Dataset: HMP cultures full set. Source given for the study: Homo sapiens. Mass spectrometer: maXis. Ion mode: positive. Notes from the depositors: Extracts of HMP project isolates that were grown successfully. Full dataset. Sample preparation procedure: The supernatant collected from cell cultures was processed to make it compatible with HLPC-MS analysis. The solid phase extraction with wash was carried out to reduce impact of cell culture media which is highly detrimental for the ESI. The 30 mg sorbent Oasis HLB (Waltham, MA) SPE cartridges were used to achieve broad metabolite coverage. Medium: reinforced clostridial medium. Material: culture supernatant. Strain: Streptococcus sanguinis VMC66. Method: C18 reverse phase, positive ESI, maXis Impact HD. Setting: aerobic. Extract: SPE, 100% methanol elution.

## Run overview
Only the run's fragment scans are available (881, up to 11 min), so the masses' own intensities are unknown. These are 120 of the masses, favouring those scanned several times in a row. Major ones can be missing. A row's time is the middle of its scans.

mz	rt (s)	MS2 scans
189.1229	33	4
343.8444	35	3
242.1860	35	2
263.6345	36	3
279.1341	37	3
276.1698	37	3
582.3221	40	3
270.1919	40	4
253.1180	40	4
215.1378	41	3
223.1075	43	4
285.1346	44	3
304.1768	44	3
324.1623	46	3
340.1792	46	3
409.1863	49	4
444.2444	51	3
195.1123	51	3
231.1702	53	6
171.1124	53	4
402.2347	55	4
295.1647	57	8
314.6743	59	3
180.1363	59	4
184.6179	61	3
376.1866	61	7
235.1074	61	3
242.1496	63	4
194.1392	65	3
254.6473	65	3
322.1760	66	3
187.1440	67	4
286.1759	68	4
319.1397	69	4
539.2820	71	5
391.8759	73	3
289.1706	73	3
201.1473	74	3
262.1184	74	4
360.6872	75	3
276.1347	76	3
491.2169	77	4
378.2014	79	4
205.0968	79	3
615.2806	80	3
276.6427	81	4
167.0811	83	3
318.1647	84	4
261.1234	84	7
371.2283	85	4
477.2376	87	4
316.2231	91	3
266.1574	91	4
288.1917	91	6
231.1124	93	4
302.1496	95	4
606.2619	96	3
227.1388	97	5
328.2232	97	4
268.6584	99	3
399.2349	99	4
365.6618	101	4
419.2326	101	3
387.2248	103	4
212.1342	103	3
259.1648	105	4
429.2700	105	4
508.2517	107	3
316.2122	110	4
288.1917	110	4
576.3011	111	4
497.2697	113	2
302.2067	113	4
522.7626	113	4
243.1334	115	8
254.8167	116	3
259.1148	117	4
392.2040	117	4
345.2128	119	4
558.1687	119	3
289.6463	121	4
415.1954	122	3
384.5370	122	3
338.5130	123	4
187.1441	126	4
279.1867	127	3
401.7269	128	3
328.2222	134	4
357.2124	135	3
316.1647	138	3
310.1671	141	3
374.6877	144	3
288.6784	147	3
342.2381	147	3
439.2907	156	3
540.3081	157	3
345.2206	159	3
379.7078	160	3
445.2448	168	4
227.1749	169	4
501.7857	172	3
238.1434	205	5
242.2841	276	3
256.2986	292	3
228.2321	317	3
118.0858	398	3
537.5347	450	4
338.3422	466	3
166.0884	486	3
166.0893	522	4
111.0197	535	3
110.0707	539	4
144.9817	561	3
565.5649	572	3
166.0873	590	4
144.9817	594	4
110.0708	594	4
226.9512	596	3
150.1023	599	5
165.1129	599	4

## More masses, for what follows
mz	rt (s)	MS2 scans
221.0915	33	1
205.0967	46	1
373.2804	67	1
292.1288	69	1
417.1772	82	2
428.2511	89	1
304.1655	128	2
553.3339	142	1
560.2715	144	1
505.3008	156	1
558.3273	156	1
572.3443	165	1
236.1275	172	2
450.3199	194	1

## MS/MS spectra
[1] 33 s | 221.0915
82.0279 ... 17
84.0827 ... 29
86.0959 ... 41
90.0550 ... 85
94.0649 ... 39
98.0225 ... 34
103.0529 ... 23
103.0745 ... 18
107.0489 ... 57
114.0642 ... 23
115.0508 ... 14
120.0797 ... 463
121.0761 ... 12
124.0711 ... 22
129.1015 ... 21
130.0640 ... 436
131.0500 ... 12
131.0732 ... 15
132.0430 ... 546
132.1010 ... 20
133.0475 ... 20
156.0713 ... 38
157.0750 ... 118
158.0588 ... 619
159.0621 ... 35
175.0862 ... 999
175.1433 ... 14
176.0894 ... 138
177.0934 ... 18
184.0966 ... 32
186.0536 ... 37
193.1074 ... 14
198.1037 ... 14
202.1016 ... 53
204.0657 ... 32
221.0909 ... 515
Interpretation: [M+H]+ of C11H12N2O3; best candidate, uncertain: Oxindolylalanine, NC(CC1C(=O)Nc2ccccc21)C(=O)O.
Chance of each structure for C11H12N2O3 [M+H]+: Oxindolylalanine, NC(CC1C(=O)Nc2ccccc21)C(=O)O, p=52%; 2-(3-amino-2-oxo-3,4-dihydro-1H-quinolin-4-yl)acetic acid, NC1C(=O)Nc2ccccc2C1CC(=O)O, p=4%; not listed, p=44%
Peak assignments: 221.0909 = precursor; 175.0862 = C10H11N2O+ (CH2O2 lost); 158.0588 = C10H8NO+ (CH5NO2 lost); 157.0750 = C10H9N2+ (CH2O2 + H2O lost); 132.0430 = C8H6NO+ (C3H7NO2 lost); 130.0640 = C9H8N+ (C2H5NO3 lost); 107.0489 = C7H7O+; 90.0550 = C3H8NO2+

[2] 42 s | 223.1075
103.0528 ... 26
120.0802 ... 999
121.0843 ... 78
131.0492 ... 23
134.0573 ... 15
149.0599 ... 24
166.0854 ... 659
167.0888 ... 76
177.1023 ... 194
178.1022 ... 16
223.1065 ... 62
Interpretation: [M+H]+ of Glycyl-L-phenylalanine (C11H14N2O3); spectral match. NCC(=O)NC(Cc1ccccc1)C(=O)O. (Carboxylic acids and derivatives).
Peak assignments: 223.1065 = precursor; 177.1023 = C10H13N2O+ (CH2O2 lost); 166.0854 = C9H12NO2+ (*NC(Cc1ccccc1)C(=O)O); 149.0599 = C9H9O2+ (*C(Cc1ccccc1)C(=O)O); 131.0492 = C9H7O+ (C2H8N2O2 lost); 103.0528 = C8H7+

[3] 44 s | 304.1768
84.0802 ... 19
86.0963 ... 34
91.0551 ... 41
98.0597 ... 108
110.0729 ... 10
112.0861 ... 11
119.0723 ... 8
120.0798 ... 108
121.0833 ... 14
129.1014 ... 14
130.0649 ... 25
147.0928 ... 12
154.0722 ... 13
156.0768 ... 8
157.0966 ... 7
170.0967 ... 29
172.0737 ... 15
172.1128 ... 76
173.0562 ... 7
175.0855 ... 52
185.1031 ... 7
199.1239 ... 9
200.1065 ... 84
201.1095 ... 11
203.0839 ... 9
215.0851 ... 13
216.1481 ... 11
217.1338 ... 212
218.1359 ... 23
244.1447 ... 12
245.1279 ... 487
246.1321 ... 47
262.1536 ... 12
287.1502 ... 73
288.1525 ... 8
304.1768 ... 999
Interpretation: [M+H]+ of C15H21N5O2; probably N=C(N)NCCCC1NC(=O)C(Cc2ccccc2)NC1=O or a near isomer. Class: Carboxylic acids and derivatives.
Peak assignments: 304.1768 = precursor; 287.1502 = C15H19N4O2+ (NH3 lost); 245.1279 = C14H17N2O2+ (CH5N3 lost); 217.1338 = C13H17N2O+ (C2H5N3O lost); 200.1065 = C13H14NO+; 175.0855 = C10H11N2O+; 172.1128 = C12H14N+; 170.0967 = C12H12N+; 130.0649 = C9H8N+; 98.0597 = C5H8NO+; 91.0551 = C7H7+; 86.0963 = C5H12N+

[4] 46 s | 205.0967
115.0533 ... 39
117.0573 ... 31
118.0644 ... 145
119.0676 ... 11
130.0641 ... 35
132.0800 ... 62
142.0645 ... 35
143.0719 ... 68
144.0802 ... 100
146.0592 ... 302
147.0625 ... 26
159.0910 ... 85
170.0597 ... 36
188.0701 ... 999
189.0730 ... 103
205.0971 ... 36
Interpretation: Level 2: Tryptophan | C11H12N2O2 | [M+H]+ | NC(Cc1c[nH]c2ccccc12)C(=O)O The spectrum does not separate it from O=C(O)CNCc1c[nH]c2ccccc12. Compound class: Indoles and derivatives.
Peak assignments: 205.0971 = precursor; 188.0701 = C11H10NO2+ (NH3 lost); 170.0597 = C11H8NO+ (H2O + NH3 lost); 159.0910 = C10H11N2+ (CH2O2 lost); 146.0592 = C9H8NO+ (C2H5NO lost); 144.0802 = C10H10N+ (CH3NO2 lost); 142.0645 = C10H8N+ (CH5NO2 lost); 132.0800 = C9H10N+ (C2H3NO2 lost); 130.0641 = C9H8N+ (C2H5NO2 lost); 118.0644 = C8H8N+ (C3H5NO2 lost); 115.0533 = C9H7+ (C2H6N2O2 lost)

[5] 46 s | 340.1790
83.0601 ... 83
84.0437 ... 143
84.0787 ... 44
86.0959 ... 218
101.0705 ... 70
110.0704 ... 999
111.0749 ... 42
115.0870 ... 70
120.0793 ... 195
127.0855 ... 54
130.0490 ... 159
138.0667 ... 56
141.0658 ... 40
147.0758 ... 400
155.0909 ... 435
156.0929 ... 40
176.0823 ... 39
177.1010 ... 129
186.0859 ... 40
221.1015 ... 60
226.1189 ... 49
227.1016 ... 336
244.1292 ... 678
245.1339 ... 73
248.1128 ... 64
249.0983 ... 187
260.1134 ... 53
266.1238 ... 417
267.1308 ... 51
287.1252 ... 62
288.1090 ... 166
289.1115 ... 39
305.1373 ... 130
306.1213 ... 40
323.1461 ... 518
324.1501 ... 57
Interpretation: [M+H]+ of C18H21N5O2; a weak lead is Alogliptin, Cn1c(=O)cc(N2CCCC(N)C2)n(Cc2ccccc2C#N)c1=O or something close to it. This scan alone may not settle the call.
Chance of each structure for C18H21N5O2 [M+H]+: Alogliptin, Cn1c(=O)cc(N2CCCC(N)C2)n(Cc2ccccc2C#N)c1=O, p=33%; not listed, p=67%
Peak assignments: 305.1373 = C18H17N4O+ (H2O + NH3 lost); 260.1134 = C12H14N5O2+ (C6H8 lost); 249.0983 = C14H11N5+•; 248.1128 = C11H14N5O2+ (C7H8 lost); 221.1015 = C10H13N4O2+; 177.1010 = C10H13N2O+; 141.0658 = C6H9N2O2+; 138.0667 = C6H8N3O+; 127.0855 = C6H11N2O+; 115.0870 = C5H11N2O+; 110.0704 = C5H8N3+; 101.0705 = C4H9N2O+; 86.0959 = C5H12N+; 84.0437 = C4H6NO+; 83.0601 = C4H7N2+

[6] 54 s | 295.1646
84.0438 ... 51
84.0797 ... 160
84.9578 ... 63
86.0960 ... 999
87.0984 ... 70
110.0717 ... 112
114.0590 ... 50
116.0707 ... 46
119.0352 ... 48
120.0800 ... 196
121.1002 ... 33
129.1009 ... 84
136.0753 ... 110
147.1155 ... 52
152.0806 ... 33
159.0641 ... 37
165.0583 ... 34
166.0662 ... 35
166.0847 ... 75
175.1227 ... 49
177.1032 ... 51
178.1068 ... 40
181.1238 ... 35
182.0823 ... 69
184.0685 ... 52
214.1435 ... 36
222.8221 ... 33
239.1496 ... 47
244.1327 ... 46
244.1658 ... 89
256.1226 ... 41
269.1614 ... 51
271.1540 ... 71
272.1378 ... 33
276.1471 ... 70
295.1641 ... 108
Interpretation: [M+H]+ of C15H22N2O4; probably H-Leu-Tyr-OH, CC(C)CC(N)C(=O)NC(Cc1ccc(O)cc1)C(=O)O or a near isomer. Class: Carboxylic acids and derivatives.
Chance of each structure for C15H22N2O4 [M+H]+: H-Leu-Tyr-OH, CC(C)CC(N)C(=O)NC(Cc1ccc(O)cc1)C(=O)O, p=36%; Ile-Tyr, CCC(C)C(N)C(=O)NC(Cc1ccc(O)cc1)C(=O)O, p=13%; 2-(6-aminohexanoylamino)-3-(4-hydroxyphenyl)propanoic acid, NCCCCCC(=O)NC(Cc1ccc(O)cc1)C(=O)O, p=4%; not listed, p=47%
Peak assignments: 295.1641 = precursor; 178.1068 = C7H16NO4+; 175.1227 = C11H15N2+; 166.0847 = C9H12NO2+; 147.1155 = C11H15+; 136.0753 = C8H10NO+; 116.0707 = C5H10NO2+; 86.0960 = C5H12N+; 84.0797 = C5H10N+; 84.0438 = C4H6NO+

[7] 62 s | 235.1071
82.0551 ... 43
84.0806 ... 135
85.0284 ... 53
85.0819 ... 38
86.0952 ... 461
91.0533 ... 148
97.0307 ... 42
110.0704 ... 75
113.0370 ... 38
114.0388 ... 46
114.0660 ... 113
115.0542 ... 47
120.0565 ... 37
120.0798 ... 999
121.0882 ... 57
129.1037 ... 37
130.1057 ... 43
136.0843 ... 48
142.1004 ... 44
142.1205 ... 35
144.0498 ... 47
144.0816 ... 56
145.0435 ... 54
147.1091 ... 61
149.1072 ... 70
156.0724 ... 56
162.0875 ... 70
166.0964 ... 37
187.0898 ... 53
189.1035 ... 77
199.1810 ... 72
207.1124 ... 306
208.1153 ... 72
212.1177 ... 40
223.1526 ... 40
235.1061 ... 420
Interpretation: [M+H]+ of C12H14N2O3; a weak lead is CYCLO(-PHE-SER), O=C1NC(Cc2ccccc2)C(=O)NC1CO or something close to it. Class: Carboxylic acids and derivatives.
Peak assignments: 235.1061 = precursor; 207.1124 = C11H15N2O2+ (CO lost); 149.1072 = C9H13N2+ (C3H2O3 lost); 144.0816 = C10H10N+ (C2H5NO3 lost); 115.0542 = C9H7+; 91.0533 = C7H7+; 85.0284 = C4H5O2+; 84.0806 = C5H10N+

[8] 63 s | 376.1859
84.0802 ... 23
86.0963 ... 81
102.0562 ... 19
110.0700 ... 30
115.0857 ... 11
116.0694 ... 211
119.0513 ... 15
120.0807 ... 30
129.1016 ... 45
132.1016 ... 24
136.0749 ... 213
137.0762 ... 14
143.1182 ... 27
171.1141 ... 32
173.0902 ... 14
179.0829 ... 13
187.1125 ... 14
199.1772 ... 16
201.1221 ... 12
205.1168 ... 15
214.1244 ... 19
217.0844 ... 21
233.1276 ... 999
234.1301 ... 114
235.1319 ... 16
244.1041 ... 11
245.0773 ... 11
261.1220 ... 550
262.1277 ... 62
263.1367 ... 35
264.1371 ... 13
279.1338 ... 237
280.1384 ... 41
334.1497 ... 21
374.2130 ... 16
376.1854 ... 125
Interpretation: [M+H]+ of C19H25N3O5; probably Pro-Tyr-Pro, O=C(NC(Cc1ccc(O)cc1)C(=O)N1CCCC1C(=O)O)C1CCCN1 or a near isomer.
Peak assignments: 376.1854 = precursor; 279.1338 = C14H19N2O4+ (C5H7NO lost); 261.1220 = C14H17N2O3+; 233.1276 = C13H17N2O2+; 136.0749 = C8H10NO+; 116.0694 = C5H10NO2+; 86.0963 = C5H12N+

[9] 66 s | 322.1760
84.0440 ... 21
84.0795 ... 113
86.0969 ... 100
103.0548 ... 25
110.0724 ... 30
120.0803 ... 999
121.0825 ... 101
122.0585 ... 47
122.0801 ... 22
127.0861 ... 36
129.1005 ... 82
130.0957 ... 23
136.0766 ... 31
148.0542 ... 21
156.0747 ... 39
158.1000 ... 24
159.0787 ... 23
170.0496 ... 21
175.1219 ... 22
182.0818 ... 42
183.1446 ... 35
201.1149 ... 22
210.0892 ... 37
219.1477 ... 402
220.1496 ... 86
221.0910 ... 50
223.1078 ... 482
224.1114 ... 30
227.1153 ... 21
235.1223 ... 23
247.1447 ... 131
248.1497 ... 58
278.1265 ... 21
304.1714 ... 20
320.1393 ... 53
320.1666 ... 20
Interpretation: [M+H]+ of C16H23N3O4; probably Val-Phe-Gly, CC(C)C(N)C(=O)NC(Cc1ccccc1)C(=O)NCC(=O)O or a near isomer. Class: Polypeptides.
Peak assignments: 247.1447 = C14H19N2O2+ (C2H5NO2 lost); 223.1078 = C11H15N2O3+ (C5H9NO lost); 221.0910 = C11H13N2O3+; 219.1477 = C13H19N2O+; 182.0818 = C9H12NO3+; 122.0585 = C7H8NO+; 86.0969 = C5H12N+; 84.0795 = C5H10N+

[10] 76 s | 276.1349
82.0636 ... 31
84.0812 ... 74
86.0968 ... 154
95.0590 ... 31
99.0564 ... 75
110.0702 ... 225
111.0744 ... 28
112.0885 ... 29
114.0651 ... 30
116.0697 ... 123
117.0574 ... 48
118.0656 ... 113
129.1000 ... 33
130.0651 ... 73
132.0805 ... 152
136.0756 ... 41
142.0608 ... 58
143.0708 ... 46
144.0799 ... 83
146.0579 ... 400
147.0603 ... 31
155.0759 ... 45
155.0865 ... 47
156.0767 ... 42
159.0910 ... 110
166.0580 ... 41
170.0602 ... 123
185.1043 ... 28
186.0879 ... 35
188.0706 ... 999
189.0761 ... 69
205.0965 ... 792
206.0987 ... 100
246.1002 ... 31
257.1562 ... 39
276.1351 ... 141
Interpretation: [M+H]+ of C14H17N3O3; probably Alanyl-tryptophan, CC(N)C(=O)NC(Cc1c[nH]c2ccccc12)C(=O)O or a near isomer. Class: Carboxylic acids and derivatives.
Peak assignments: 276.1351 = precursor; 205.0965 = C11H13N2O2+ (C3H5NO lost); 188.0706 = C11H10NO2+ (C3H8N2O lost); 170.0602 = C11H8NO+; 159.0910 = C10H11N2+; 156.0767 = C6H10N3O2+; 144.0799 = C10H10N+; 143.0708 = C7H11O3+; 142.0608 = C5H8N3O2+; 136.0756 = C8H10NO+; 132.0805 = C9H10N+; 130.0651 = C9H8N+; 118.0656 = C8H8N+; 116.0697 = C5H10NO2+; 110.0702 = C5H8N3+; 86.0968 = C5H12N+; 84.0812 = C5H10N+

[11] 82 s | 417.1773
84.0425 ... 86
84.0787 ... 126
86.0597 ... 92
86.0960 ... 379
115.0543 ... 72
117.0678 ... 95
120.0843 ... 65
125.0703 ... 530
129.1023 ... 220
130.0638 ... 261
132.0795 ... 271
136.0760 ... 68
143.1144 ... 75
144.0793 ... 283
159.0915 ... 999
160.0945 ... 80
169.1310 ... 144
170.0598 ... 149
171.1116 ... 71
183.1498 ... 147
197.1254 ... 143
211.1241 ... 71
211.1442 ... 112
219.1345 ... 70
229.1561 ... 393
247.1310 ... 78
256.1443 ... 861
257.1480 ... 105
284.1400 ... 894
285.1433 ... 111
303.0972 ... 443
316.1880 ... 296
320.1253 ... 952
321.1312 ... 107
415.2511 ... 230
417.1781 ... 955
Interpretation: [M+H]+ of C20H24N4O6; probably O=C(O)CC(NC(=O)C(Cc1c[nH]c2ccccc12)NC(=O)C1CCCN1)C(=O)O or a near isomer.
Peak assignments: 417.1781 = precursor; 316.1880 = C17H24N4O2+•; 303.0972 = C15H15N2O5+; 256.1443 = C15H18N3O+; 247.1310 = C15H19O3+; 229.1561 = C14H19N3+•; 219.1345 = C9H19N2O4+; 211.1442 = C11H19N2O2+; 197.1254 = C5H17N4O4+; 183.1498 = C10H19N2O+; 171.1116 = C8H15N2O2+; 170.0598 = C11H8NO+; 159.0915 = C10H11N2+; 144.0793 = C10H10N+; 136.0760 = C8H10NO+; 132.0795 = C9H10N+; 130.0638 = C9H8N+; 125.0703 = C6H9N2O+; 115.0543 = C9H7+; 86.0960 = C5H12N+; 86.0597 = C4H8NO+

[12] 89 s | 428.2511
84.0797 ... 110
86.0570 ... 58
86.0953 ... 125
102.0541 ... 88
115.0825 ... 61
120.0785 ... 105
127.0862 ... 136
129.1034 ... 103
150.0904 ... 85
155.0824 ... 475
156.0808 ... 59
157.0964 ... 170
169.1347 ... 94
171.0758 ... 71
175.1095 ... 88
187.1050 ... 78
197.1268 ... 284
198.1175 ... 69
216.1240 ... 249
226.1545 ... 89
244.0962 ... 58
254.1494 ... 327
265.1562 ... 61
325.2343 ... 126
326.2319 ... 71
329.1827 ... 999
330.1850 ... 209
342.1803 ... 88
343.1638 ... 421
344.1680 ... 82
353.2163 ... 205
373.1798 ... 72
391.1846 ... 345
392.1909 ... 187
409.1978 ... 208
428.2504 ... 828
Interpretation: [M+H]+ of C19H33N5O6; probably CC(C)C(N)C(=O)N1CCCC1C(=O)NCC(=O)NC(C(=O)NCC(=O)O)C(C)C or a near isomer. Class: Polypeptides.
Peak assignments: 428.2504 = precursor; 353.2163 = C17H29N4O4+ (C2H5NO2 lost); 254.1494 = C12H20N3O3+; 226.1545 = C11H20N3O2+; 171.0758 = C7H11N2O3+; 157.0964 = C7H13N2O2+; 156.0808 = C11H10N+; 150.0904 = C9H12NO+; 127.0862 = C6H11N2O+; 102.0541 = C4H8NO2+; 86.0953 = C5H12N+; 84.0797 = C5H10N+

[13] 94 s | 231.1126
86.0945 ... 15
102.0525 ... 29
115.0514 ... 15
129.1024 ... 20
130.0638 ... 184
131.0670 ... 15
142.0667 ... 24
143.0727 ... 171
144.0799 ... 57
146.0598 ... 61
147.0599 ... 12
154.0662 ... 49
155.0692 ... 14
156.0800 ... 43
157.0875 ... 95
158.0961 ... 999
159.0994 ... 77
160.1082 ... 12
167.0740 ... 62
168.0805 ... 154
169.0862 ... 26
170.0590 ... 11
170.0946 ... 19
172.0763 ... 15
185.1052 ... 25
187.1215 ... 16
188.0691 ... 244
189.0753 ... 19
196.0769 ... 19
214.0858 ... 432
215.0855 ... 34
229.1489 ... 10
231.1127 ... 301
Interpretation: Level 2: Tetrahydroharman-3-carboxylic acid | C13H14N2O2 | [M+H]+ | CC1NC(C(=O)O)Cc2c1[nH]c1ccccc21. Compound class: Alkaloids and derivatives / Harmala alkaloids.
Peak assignments: 231.1127 = precursor; 214.0858 = C13H12NO2+ (NH3 lost); 188.0691 = C11H10NO2+ (C2H5N lost); 187.1215 = C12H15N2+ (CO2 lost); 172.0763 = C11H10NO+ (C2H5NO lost); 170.0946 = C12H12N+ (CH3NO2 lost); 170.0590 = C11H8NO+ (C2H7NO lost); 168.0805 = C12H10N+ (CH5NO2 lost); 158.0961 = C11H12N+ (C2H3NO2 lost); 156.0800 = C11H10N+ (C2H5NO2 lost); 146.0598 = C9H8NO+ (C4H7NO lost); 144.0799 = C10H10N+ (C3H5NO2 lost); 143.0727 = C10H9N+•; 130.0638 = C9H8N+ indolylmethyl (quinolinium)

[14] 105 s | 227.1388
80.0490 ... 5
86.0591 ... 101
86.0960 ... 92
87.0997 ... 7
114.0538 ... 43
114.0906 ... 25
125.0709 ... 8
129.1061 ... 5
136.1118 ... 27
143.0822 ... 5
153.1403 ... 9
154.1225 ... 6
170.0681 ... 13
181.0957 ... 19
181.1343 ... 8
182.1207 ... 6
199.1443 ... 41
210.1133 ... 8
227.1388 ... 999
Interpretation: cyclo(L-Leu-L-4-Hyp), C11H18N2O3, [M+H]+, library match (level 2). SMILES CC(C)CC1NC(=O)C2CC(O)CN2C1=O Isomers are not excluded. (Organic acids and derivatives / Carboxylic acids and derivatives).
Peak assignments: 227.1388 = precursor; 210.1133 = C11H16NO3+ (NH3 lost); 199.1443 = C10H19N2O2+ (CO lost); 181.1343 = C10H17N2O+ (CH2O2 lost); 170.0681 = C7H10N2O3+•; 154.1225 = C9H16NO+ (C2H3NO2 lost); 143.0822 = C6H11N2O2+ (C5H8O lost); 136.1118 = C9H14N+ (C2H5NO3 lost); 114.0906 = C6H12NO+; 114.0538 = C5H8NO2+; 86.0960 = C5H12N+; 86.0591 = C4H8NO+; 80.0490 = C5H6N+

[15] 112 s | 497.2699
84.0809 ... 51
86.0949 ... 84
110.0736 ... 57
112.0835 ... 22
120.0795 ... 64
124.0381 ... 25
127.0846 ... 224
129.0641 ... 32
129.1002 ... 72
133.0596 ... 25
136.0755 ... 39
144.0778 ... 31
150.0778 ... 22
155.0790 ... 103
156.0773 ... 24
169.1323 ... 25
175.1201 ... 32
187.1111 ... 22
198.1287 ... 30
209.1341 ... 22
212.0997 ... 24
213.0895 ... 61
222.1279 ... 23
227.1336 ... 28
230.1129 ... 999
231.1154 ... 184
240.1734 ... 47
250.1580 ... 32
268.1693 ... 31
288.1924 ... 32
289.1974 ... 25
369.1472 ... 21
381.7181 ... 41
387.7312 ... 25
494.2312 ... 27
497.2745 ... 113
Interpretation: [M+H]+ of C22H36N6O7; a weak lead is CCC(C)C(NC(=O)C1CCCN1C(=O)CN)C(=O)N1CCCC1C(=O)NC(CC(N)=O)C(=O)O or something close to it. Class: Polypeptides.
Peak assignments: 497.2745 = precursor; 240.1734 = C17H22N+; 230.1129 = C9H16N3O4+; 213.0895 = C14H13O2+; 155.0790 = C5H9N5O+•; 84.0809 = C5H10N+

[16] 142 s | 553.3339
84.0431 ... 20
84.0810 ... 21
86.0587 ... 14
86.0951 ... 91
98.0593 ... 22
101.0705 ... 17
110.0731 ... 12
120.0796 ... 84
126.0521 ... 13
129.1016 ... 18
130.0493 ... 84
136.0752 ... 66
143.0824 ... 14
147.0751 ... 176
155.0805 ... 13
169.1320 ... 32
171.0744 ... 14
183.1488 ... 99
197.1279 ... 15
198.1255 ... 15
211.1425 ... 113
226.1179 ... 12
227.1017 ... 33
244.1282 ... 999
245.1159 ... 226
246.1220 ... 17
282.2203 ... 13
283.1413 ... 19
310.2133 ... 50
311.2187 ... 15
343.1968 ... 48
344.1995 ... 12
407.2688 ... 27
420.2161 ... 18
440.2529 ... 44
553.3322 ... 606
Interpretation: [M+H]+ of C26H44N6O7; a weak lead is CC(C)CC(N)C(=O)N1CCCC1C(=O)NC(C(=O)N1CCCC1C(=O)NC(CCC(N)=O)C(=O)O)C(C)C or something close to it.
Peak assignments: 553.3322 = precursor; 440.2529 = C25H34N3O4+; 343.1968 = C15H27N4O5+; 245.1159 = C15H17O3+; 244.1282 = C10H18N3O4+; 211.1425 = C11H19N2O2+; 183.1488 = C10H19N2O+; 147.0751 = C5H11N2O3+; 136.0752 = C8H10NO+; 130.0493 = C5H8NO3+; 86.0951 = C5H12N+

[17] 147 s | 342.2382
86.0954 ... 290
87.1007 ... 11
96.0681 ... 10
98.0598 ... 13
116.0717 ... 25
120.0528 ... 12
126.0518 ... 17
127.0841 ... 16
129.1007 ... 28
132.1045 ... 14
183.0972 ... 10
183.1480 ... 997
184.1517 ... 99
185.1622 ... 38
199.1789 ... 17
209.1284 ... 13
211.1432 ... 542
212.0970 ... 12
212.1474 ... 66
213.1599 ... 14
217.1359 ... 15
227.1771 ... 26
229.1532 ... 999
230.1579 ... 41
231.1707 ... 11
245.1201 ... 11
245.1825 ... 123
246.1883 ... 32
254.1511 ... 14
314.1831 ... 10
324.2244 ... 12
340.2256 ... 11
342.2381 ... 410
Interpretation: C17H31N3O4, [M+H]+: diprotin A or an isomer (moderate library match). CCC(C)C(N)C(=O)N1CCCC1C(=O)NC(C(=O)O)C(C)CC. Compound class: Organic acids and derivatives / Carboxylic acids and derivatives.
Peak assignments: 342.2381 = precursor; 229.1532 = C11H21N2O3+; 211.1432 = C11H19N2O2+; 183.1480 = C10H19N2O+; 98.0598 = C5H8NO+; 86.0954 = C5H12N+

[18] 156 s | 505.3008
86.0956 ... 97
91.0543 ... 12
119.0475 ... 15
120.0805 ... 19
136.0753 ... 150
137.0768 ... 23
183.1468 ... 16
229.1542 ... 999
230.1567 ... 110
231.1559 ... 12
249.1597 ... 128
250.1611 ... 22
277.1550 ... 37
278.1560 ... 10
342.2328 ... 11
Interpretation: [M+H]+ of C26H40N4O6; a weak lead is CCC(C)C(NC(=O)C1CCCN1C(=O)C(NC(=O)C(N)Cc1ccc(O)cc1)C(C)CC)C(=O)O or something close to it. Class: Polypeptides.
Chance of each structure for C26H40N4O6 [M+H]+: CCC(C)C(NC(=O)C1CCCN1C(=O)C(NC(=O)C(N)Cc1ccc(O)cc1)C(C)CC)C(=O)O, p=38%; CCC(C)C(NC(=O)C1CCCN1C(=O)C(CC(C)C)NC(=O)C(N)Cc1ccc(O)cc1)C(=O)O (in silico), p=3%; CCC(C)C(NC(=O)C(N)Cc1ccc(O)cc1)C(=O)N1CCCC1C(=O)NC(CC(C)C)C(=O)O (in silico), p=3%; not listed, p=56%
Peak assignments: 249.1597 = C14H21N2O2+; 229.1542 = C11H21N2O3+; 136.0753 = C8H10NO+; 86.0956 = C5H12N+

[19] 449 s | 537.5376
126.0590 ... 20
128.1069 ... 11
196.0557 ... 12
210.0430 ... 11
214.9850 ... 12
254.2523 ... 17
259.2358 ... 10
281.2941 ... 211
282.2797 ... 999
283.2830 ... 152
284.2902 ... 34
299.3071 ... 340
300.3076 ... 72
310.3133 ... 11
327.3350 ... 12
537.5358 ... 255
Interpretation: [M+H]+ of C34H68N2O2; a weak lead is N-[2-(hexadecanoylamino)ethyl]hexadecanamide, CCCCCCCCCCCCCCCC(=O)NCCNC(=O)CCCCCCCCCCCCCCC or something close to it. Class: Fatty Acyls.
Peak assignments: 537.5358 = precursor; 299.3071 = C18H39N2O+; 282.2797 = C18H36NO+; 281.2941 = C18H37N2+

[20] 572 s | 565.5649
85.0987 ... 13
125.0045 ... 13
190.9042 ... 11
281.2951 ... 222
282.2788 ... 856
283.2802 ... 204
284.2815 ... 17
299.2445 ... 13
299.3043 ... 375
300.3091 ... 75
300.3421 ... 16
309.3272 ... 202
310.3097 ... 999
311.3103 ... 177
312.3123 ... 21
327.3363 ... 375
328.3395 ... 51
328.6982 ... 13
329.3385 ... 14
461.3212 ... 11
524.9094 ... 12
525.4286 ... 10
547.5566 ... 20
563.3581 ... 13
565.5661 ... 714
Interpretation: [M+H]+ of C36H72N2O2; probably N-[2-(hexadecanoylamino)ethyl]octadecanamide, CCCCCCCCCCCCCCCCCC(=O)NCCNC(=O)CCCCCCCCCCCCCCC or a near isomer. Class: Fatty Acyls.
Peak assignments: 565.5661 = precursor; 327.3363 = C20H43N2O+; 310.3097 = C20H40NO+; 309.3272 = C20H41N2+; 299.3043 = C18H39N2O+; 282.2788 = C18H36NO+; 281.2951 = C18H37N2+

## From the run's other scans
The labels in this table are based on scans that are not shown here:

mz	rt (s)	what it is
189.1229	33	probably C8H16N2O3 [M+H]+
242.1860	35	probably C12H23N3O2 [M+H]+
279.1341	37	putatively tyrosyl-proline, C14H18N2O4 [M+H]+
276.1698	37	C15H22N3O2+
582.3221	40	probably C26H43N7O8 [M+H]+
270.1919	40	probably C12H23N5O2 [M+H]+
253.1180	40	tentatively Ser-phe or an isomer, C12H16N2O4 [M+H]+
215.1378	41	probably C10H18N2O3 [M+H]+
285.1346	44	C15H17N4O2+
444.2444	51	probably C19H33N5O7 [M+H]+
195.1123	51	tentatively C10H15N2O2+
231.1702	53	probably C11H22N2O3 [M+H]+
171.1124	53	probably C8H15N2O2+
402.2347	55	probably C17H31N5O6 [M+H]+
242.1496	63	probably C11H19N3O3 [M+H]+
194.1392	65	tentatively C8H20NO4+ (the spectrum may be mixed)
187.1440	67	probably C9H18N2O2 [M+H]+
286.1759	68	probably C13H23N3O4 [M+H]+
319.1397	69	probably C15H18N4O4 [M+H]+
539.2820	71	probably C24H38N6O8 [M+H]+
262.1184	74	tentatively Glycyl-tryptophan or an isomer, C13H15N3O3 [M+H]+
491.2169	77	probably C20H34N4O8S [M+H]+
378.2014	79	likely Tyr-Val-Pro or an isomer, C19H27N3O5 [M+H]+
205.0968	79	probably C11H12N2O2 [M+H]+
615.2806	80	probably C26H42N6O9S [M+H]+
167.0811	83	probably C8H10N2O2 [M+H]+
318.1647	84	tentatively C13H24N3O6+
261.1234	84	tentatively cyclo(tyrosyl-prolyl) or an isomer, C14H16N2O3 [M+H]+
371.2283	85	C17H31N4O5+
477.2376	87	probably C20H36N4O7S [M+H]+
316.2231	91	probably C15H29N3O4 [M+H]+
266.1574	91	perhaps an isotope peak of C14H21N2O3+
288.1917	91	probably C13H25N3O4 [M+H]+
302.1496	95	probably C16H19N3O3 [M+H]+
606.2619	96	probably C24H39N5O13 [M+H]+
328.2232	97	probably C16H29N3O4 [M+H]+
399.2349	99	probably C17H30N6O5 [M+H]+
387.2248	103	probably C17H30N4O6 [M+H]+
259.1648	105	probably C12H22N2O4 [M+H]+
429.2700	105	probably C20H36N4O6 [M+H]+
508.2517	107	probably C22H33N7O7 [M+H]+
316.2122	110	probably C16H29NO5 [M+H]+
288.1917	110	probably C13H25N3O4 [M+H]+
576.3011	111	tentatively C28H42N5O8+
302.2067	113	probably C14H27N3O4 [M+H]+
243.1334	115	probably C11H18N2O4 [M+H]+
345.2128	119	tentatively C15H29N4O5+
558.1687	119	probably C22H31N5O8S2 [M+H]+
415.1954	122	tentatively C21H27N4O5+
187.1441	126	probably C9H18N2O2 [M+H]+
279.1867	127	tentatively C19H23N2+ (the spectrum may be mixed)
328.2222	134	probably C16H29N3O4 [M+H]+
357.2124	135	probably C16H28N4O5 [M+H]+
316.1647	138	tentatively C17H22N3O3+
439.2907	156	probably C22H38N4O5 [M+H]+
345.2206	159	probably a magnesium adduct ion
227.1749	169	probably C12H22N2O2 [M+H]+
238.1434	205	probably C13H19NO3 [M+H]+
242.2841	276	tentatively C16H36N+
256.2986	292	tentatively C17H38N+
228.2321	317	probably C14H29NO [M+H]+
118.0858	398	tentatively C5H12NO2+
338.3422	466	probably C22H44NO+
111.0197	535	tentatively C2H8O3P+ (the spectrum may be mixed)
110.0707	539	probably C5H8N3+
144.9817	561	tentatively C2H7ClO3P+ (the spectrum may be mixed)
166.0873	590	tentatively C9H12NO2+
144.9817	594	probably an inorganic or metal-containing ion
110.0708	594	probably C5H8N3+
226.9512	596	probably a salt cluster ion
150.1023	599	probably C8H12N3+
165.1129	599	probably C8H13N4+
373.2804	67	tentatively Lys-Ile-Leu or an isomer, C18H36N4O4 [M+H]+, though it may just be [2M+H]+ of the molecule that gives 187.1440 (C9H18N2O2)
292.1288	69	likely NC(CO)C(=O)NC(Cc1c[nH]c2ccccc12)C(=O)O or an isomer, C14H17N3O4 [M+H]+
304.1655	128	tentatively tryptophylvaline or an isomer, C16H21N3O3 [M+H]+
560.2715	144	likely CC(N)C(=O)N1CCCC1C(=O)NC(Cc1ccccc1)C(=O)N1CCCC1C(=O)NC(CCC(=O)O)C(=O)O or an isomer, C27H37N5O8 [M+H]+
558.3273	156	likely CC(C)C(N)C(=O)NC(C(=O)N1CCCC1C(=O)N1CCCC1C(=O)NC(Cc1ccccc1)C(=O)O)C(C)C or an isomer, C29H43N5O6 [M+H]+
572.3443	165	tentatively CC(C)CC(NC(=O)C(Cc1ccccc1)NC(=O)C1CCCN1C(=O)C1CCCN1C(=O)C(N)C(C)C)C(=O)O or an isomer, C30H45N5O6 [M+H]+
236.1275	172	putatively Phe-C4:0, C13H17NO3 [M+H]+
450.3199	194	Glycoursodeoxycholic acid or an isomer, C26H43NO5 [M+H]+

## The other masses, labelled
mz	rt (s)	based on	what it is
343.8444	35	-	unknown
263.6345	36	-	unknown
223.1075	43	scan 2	putatively Glycyl-L-phenylalanine, C11H14N2O3 [M+H]+
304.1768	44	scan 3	likely N=C(N)NCCCC1NC(=O)C(Cc2ccccc2)NC1=O or an isomer, C15H21N5O2 [M+H]+
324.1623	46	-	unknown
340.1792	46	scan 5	tentatively Alogliptin or an isomer, C18H21N5O2 [M+H]+
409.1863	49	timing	probably [2M+H]+ of the molecule that gives 205.0967 (putatively Tryptophan or an isomer)
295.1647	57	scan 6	likely H-Leu-Tyr-OH or an isomer, C15H22N2O4 [M+H]+
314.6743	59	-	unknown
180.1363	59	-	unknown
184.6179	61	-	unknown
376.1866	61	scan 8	likely Pro-Tyr-Pro or an isomer, C19H25N3O5 [M+H]+
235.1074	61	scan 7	tentatively CYCLO(-PHE-SER) or an isomer, C12H14N2O3 [M+H]+
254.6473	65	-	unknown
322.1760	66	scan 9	likely Val-Phe-Gly or an isomer, C16H23N3O4 [M+H]+
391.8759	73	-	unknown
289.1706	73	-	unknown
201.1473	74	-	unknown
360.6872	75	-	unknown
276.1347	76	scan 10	likely Alanyl-tryptophan or an isomer, C14H17N3O3 [M+H]+
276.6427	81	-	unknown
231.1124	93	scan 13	putatively Tetrahydroharman-3-carboxylic acid, C13H14N2O2 [M+H]+
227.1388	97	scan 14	putatively cyclo(L-Leu-L-4-Hyp) or an isomer, C11H18N2O3 [M+H]+
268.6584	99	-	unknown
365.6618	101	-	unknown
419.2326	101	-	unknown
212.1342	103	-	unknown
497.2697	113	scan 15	tentatively CCC(C)C(NC(=O)C1CCCN1C(=O)CN)C(=O)N1CCCC1C(=O)NC(CC(N)=O)C(=O)O or an isomer, C22H36N6O7 [M+H]+
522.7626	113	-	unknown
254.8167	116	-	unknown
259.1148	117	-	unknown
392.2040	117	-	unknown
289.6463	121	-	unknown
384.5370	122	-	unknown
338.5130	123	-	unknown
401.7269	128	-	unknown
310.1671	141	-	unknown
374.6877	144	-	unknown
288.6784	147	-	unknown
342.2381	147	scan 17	tentatively diprotin A or an isomer, C17H31N3O4 [M+H]+
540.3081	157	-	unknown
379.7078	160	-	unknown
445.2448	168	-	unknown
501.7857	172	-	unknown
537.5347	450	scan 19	tentatively N-[2-(hexadecanoylamino)ethyl]hexadecanamide or an isomer, C34H68N2O2 [M+H]+, usually a lab contaminant
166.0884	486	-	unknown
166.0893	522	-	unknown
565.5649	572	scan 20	likely N-[2-(hexadecanoylamino)ethyl]octadecanamide or an isomer, C36H72N2O2 [M+H]+, usually a lab contaminant
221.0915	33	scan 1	tentatively Oxindolylalanine, C11H12N2O3 [M+H]+
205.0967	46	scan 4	putatively Tryptophan or an isomer, C11H12N2O2 [M+H]+
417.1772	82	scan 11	likely O=C(O)CC(NC(=O)C(Cc1c[nH]c2ccccc12)NC(=O)C1CCCN1)C(=O)O or an isomer, C20H24N4O6 [M+H]+
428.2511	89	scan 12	likely CC(C)C(N)C(=O)N1CCCC1C(=O)NCC(=O)NC(C(=O)NCC(=O)O)C(C)C or an isomer, C19H33N5O6 [M+H]+
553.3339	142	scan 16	tentatively CC(C)CC(N)C(=O)N1CCCC1C(=O)NC(C(=O)N1CCCC1C(=O)NC(CCC(N)=O)C(=O)O)C(C)C or an isomer, C26H44N6O7 [M+H]+
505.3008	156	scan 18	tentatively CCC(C)C(NC(=O)C1CCCN1C(=O)C(NC(=O)C(N)Cc1ccc(O)cc1)C(C)CC)C(=O)O or an isomer, C26H40N4O6 [M+H]+

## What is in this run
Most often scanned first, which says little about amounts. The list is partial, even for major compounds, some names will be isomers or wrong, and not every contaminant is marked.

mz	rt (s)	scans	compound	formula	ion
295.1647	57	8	likely H-Leu-Tyr-OH or an isomer	C15H22N2O4	[M+H]+
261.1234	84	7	tentatively cyclo(tyrosyl-prolyl) or an isomer	C14H16N2O3	[M+H]+
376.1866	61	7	likely Pro-Tyr-Pro or an isomer	C19H25N3O5	[M+H]+
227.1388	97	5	putatively cyclo(L-Leu-L-4-Hyp) or an isomer	C11H18N2O3	[M+H]+
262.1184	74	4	tentatively Glycyl-tryptophan or an isomer	C13H15N3O3	[M+H]+
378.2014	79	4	likely Tyr-Val-Pro or an isomer	C19H27N3O5	[M+H]+
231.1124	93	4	putatively Tetrahydroharman-3-carboxylic acid	C13H14N2O2	[M+H]+
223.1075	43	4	putatively Glycyl-L-phenylalanine	C11H14N2O3	[M+H]+
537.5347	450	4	tentatively N-[2-(hexadecanoylamino)ethyl]hexadecanamide or an isomer, usually a lab contaminant	C34H68N2O2	[M+H]+
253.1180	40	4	tentatively Ser-phe or an isomer	C12H16N2O4	[M+H]+
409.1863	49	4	putatively Tryptophan or an isomer	C11H12N2O2	probably [2M+H]+
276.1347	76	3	likely Alanyl-tryptophan or an isomer	C14H17N3O3	[M+H]+
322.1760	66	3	likely Val-Phe-Gly or an isomer	C16H23N3O4	[M+H]+
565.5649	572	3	likely N-[2-(hexadecanoylamino)ethyl]octadecanamide or an isomer, usually a lab contaminant	C36H72N2O2	[M+H]+
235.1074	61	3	tentatively CYCLO(-PHE-SER) or an isomer	C12H14N2O3	[M+H]+
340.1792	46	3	tentatively Alogliptin or an isomer	C18H21N5O2	[M+H]+
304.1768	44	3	likely N=C(N)NCCCC1NC(=O)C(Cc2ccccc2)NC1=O or an isomer	C15H21N5O2	[M+H]+
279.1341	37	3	putatively tyrosyl-proline	C14H18N2O4	[M+H]+
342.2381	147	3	tentatively diprotin A or an isomer	C17H31N3O4	[M+H]+
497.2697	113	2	tentatively CCC(C)C(NC(=O)C1CCCN1C(=O)CN)C(=O)N1CCCC1C(=O)NC(CC(N)=O)C(=O)O or an isomer	C22H36N6O7	[M+H]+
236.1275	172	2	putatively Phe-C4:0	C13H17NO3	[M+H]+
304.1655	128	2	tentatively tryptophylvaline or an isomer	C16H21N3O3	[M+H]+
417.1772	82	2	likely O=C(O)CC(NC(=O)C(Cc1c[nH]c2ccccc12)NC(=O)C1CCCN1)C(=O)O or an isomer	C20H24N4O6	[M+H]+
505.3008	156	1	tentatively CCC(C)C(NC(=O)C1CCCN1C(=O)C(NC(=O)C(N)Cc1ccc(O)cc1)C(C)CC)C(=O)O or an isomer	C26H40N4O6	[M+H]+
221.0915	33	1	tentatively Oxindolylalanine	C11H12N2O3	[M+H]+
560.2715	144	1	likely CC(N)C(=O)N1CCCC1C(=O)NC(Cc1ccccc1)C(=O)N1CCCC1C(=O)NC(CCC(=O)O)C(=O)O or an isomer	C27H37N5O8	[M+H]+
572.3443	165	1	tentatively CC(C)CC(NC(=O)C(Cc1ccccc1)NC(=O)C1CCCN1C(=O)C1CCCN1C(=O)C(N)C(C)C)C(=O)O or an isomer	C30H45N5O6	[M+H]+
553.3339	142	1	tentatively CC(C)CC(N)C(=O)N1CCCC1C(=O)NC(C(=O)N1CCCC1C(=O)NC(CCC(N)=O)C(=O)O)C(C)C or an isomer	C26H44N6O7	[M+H]+
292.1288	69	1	likely NC(CO)C(=O)NC(Cc1c[nH]c2ccccc12)C(=O)O or an isomer	C14H17N3O4	[M+H]+
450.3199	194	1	Glycoursodeoxycholic acid or an isomer	C26H43NO5	[M+H]+
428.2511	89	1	likely CC(C)C(N)C(=O)N1CCCC1C(=O)NCC(=O)NC(C(=O)NCC(=O)O)C(C)C or an isomer	C19H33N5O6	[M+H]+
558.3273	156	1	likely CC(C)C(N)C(=O)NC(C(=O)N1CCCC1C(=O)N1CCCC1C(=O)NC(Cc1ccccc1)C(=O)O)C(C)C or an isomer	C29H43N5O6	[M+H]+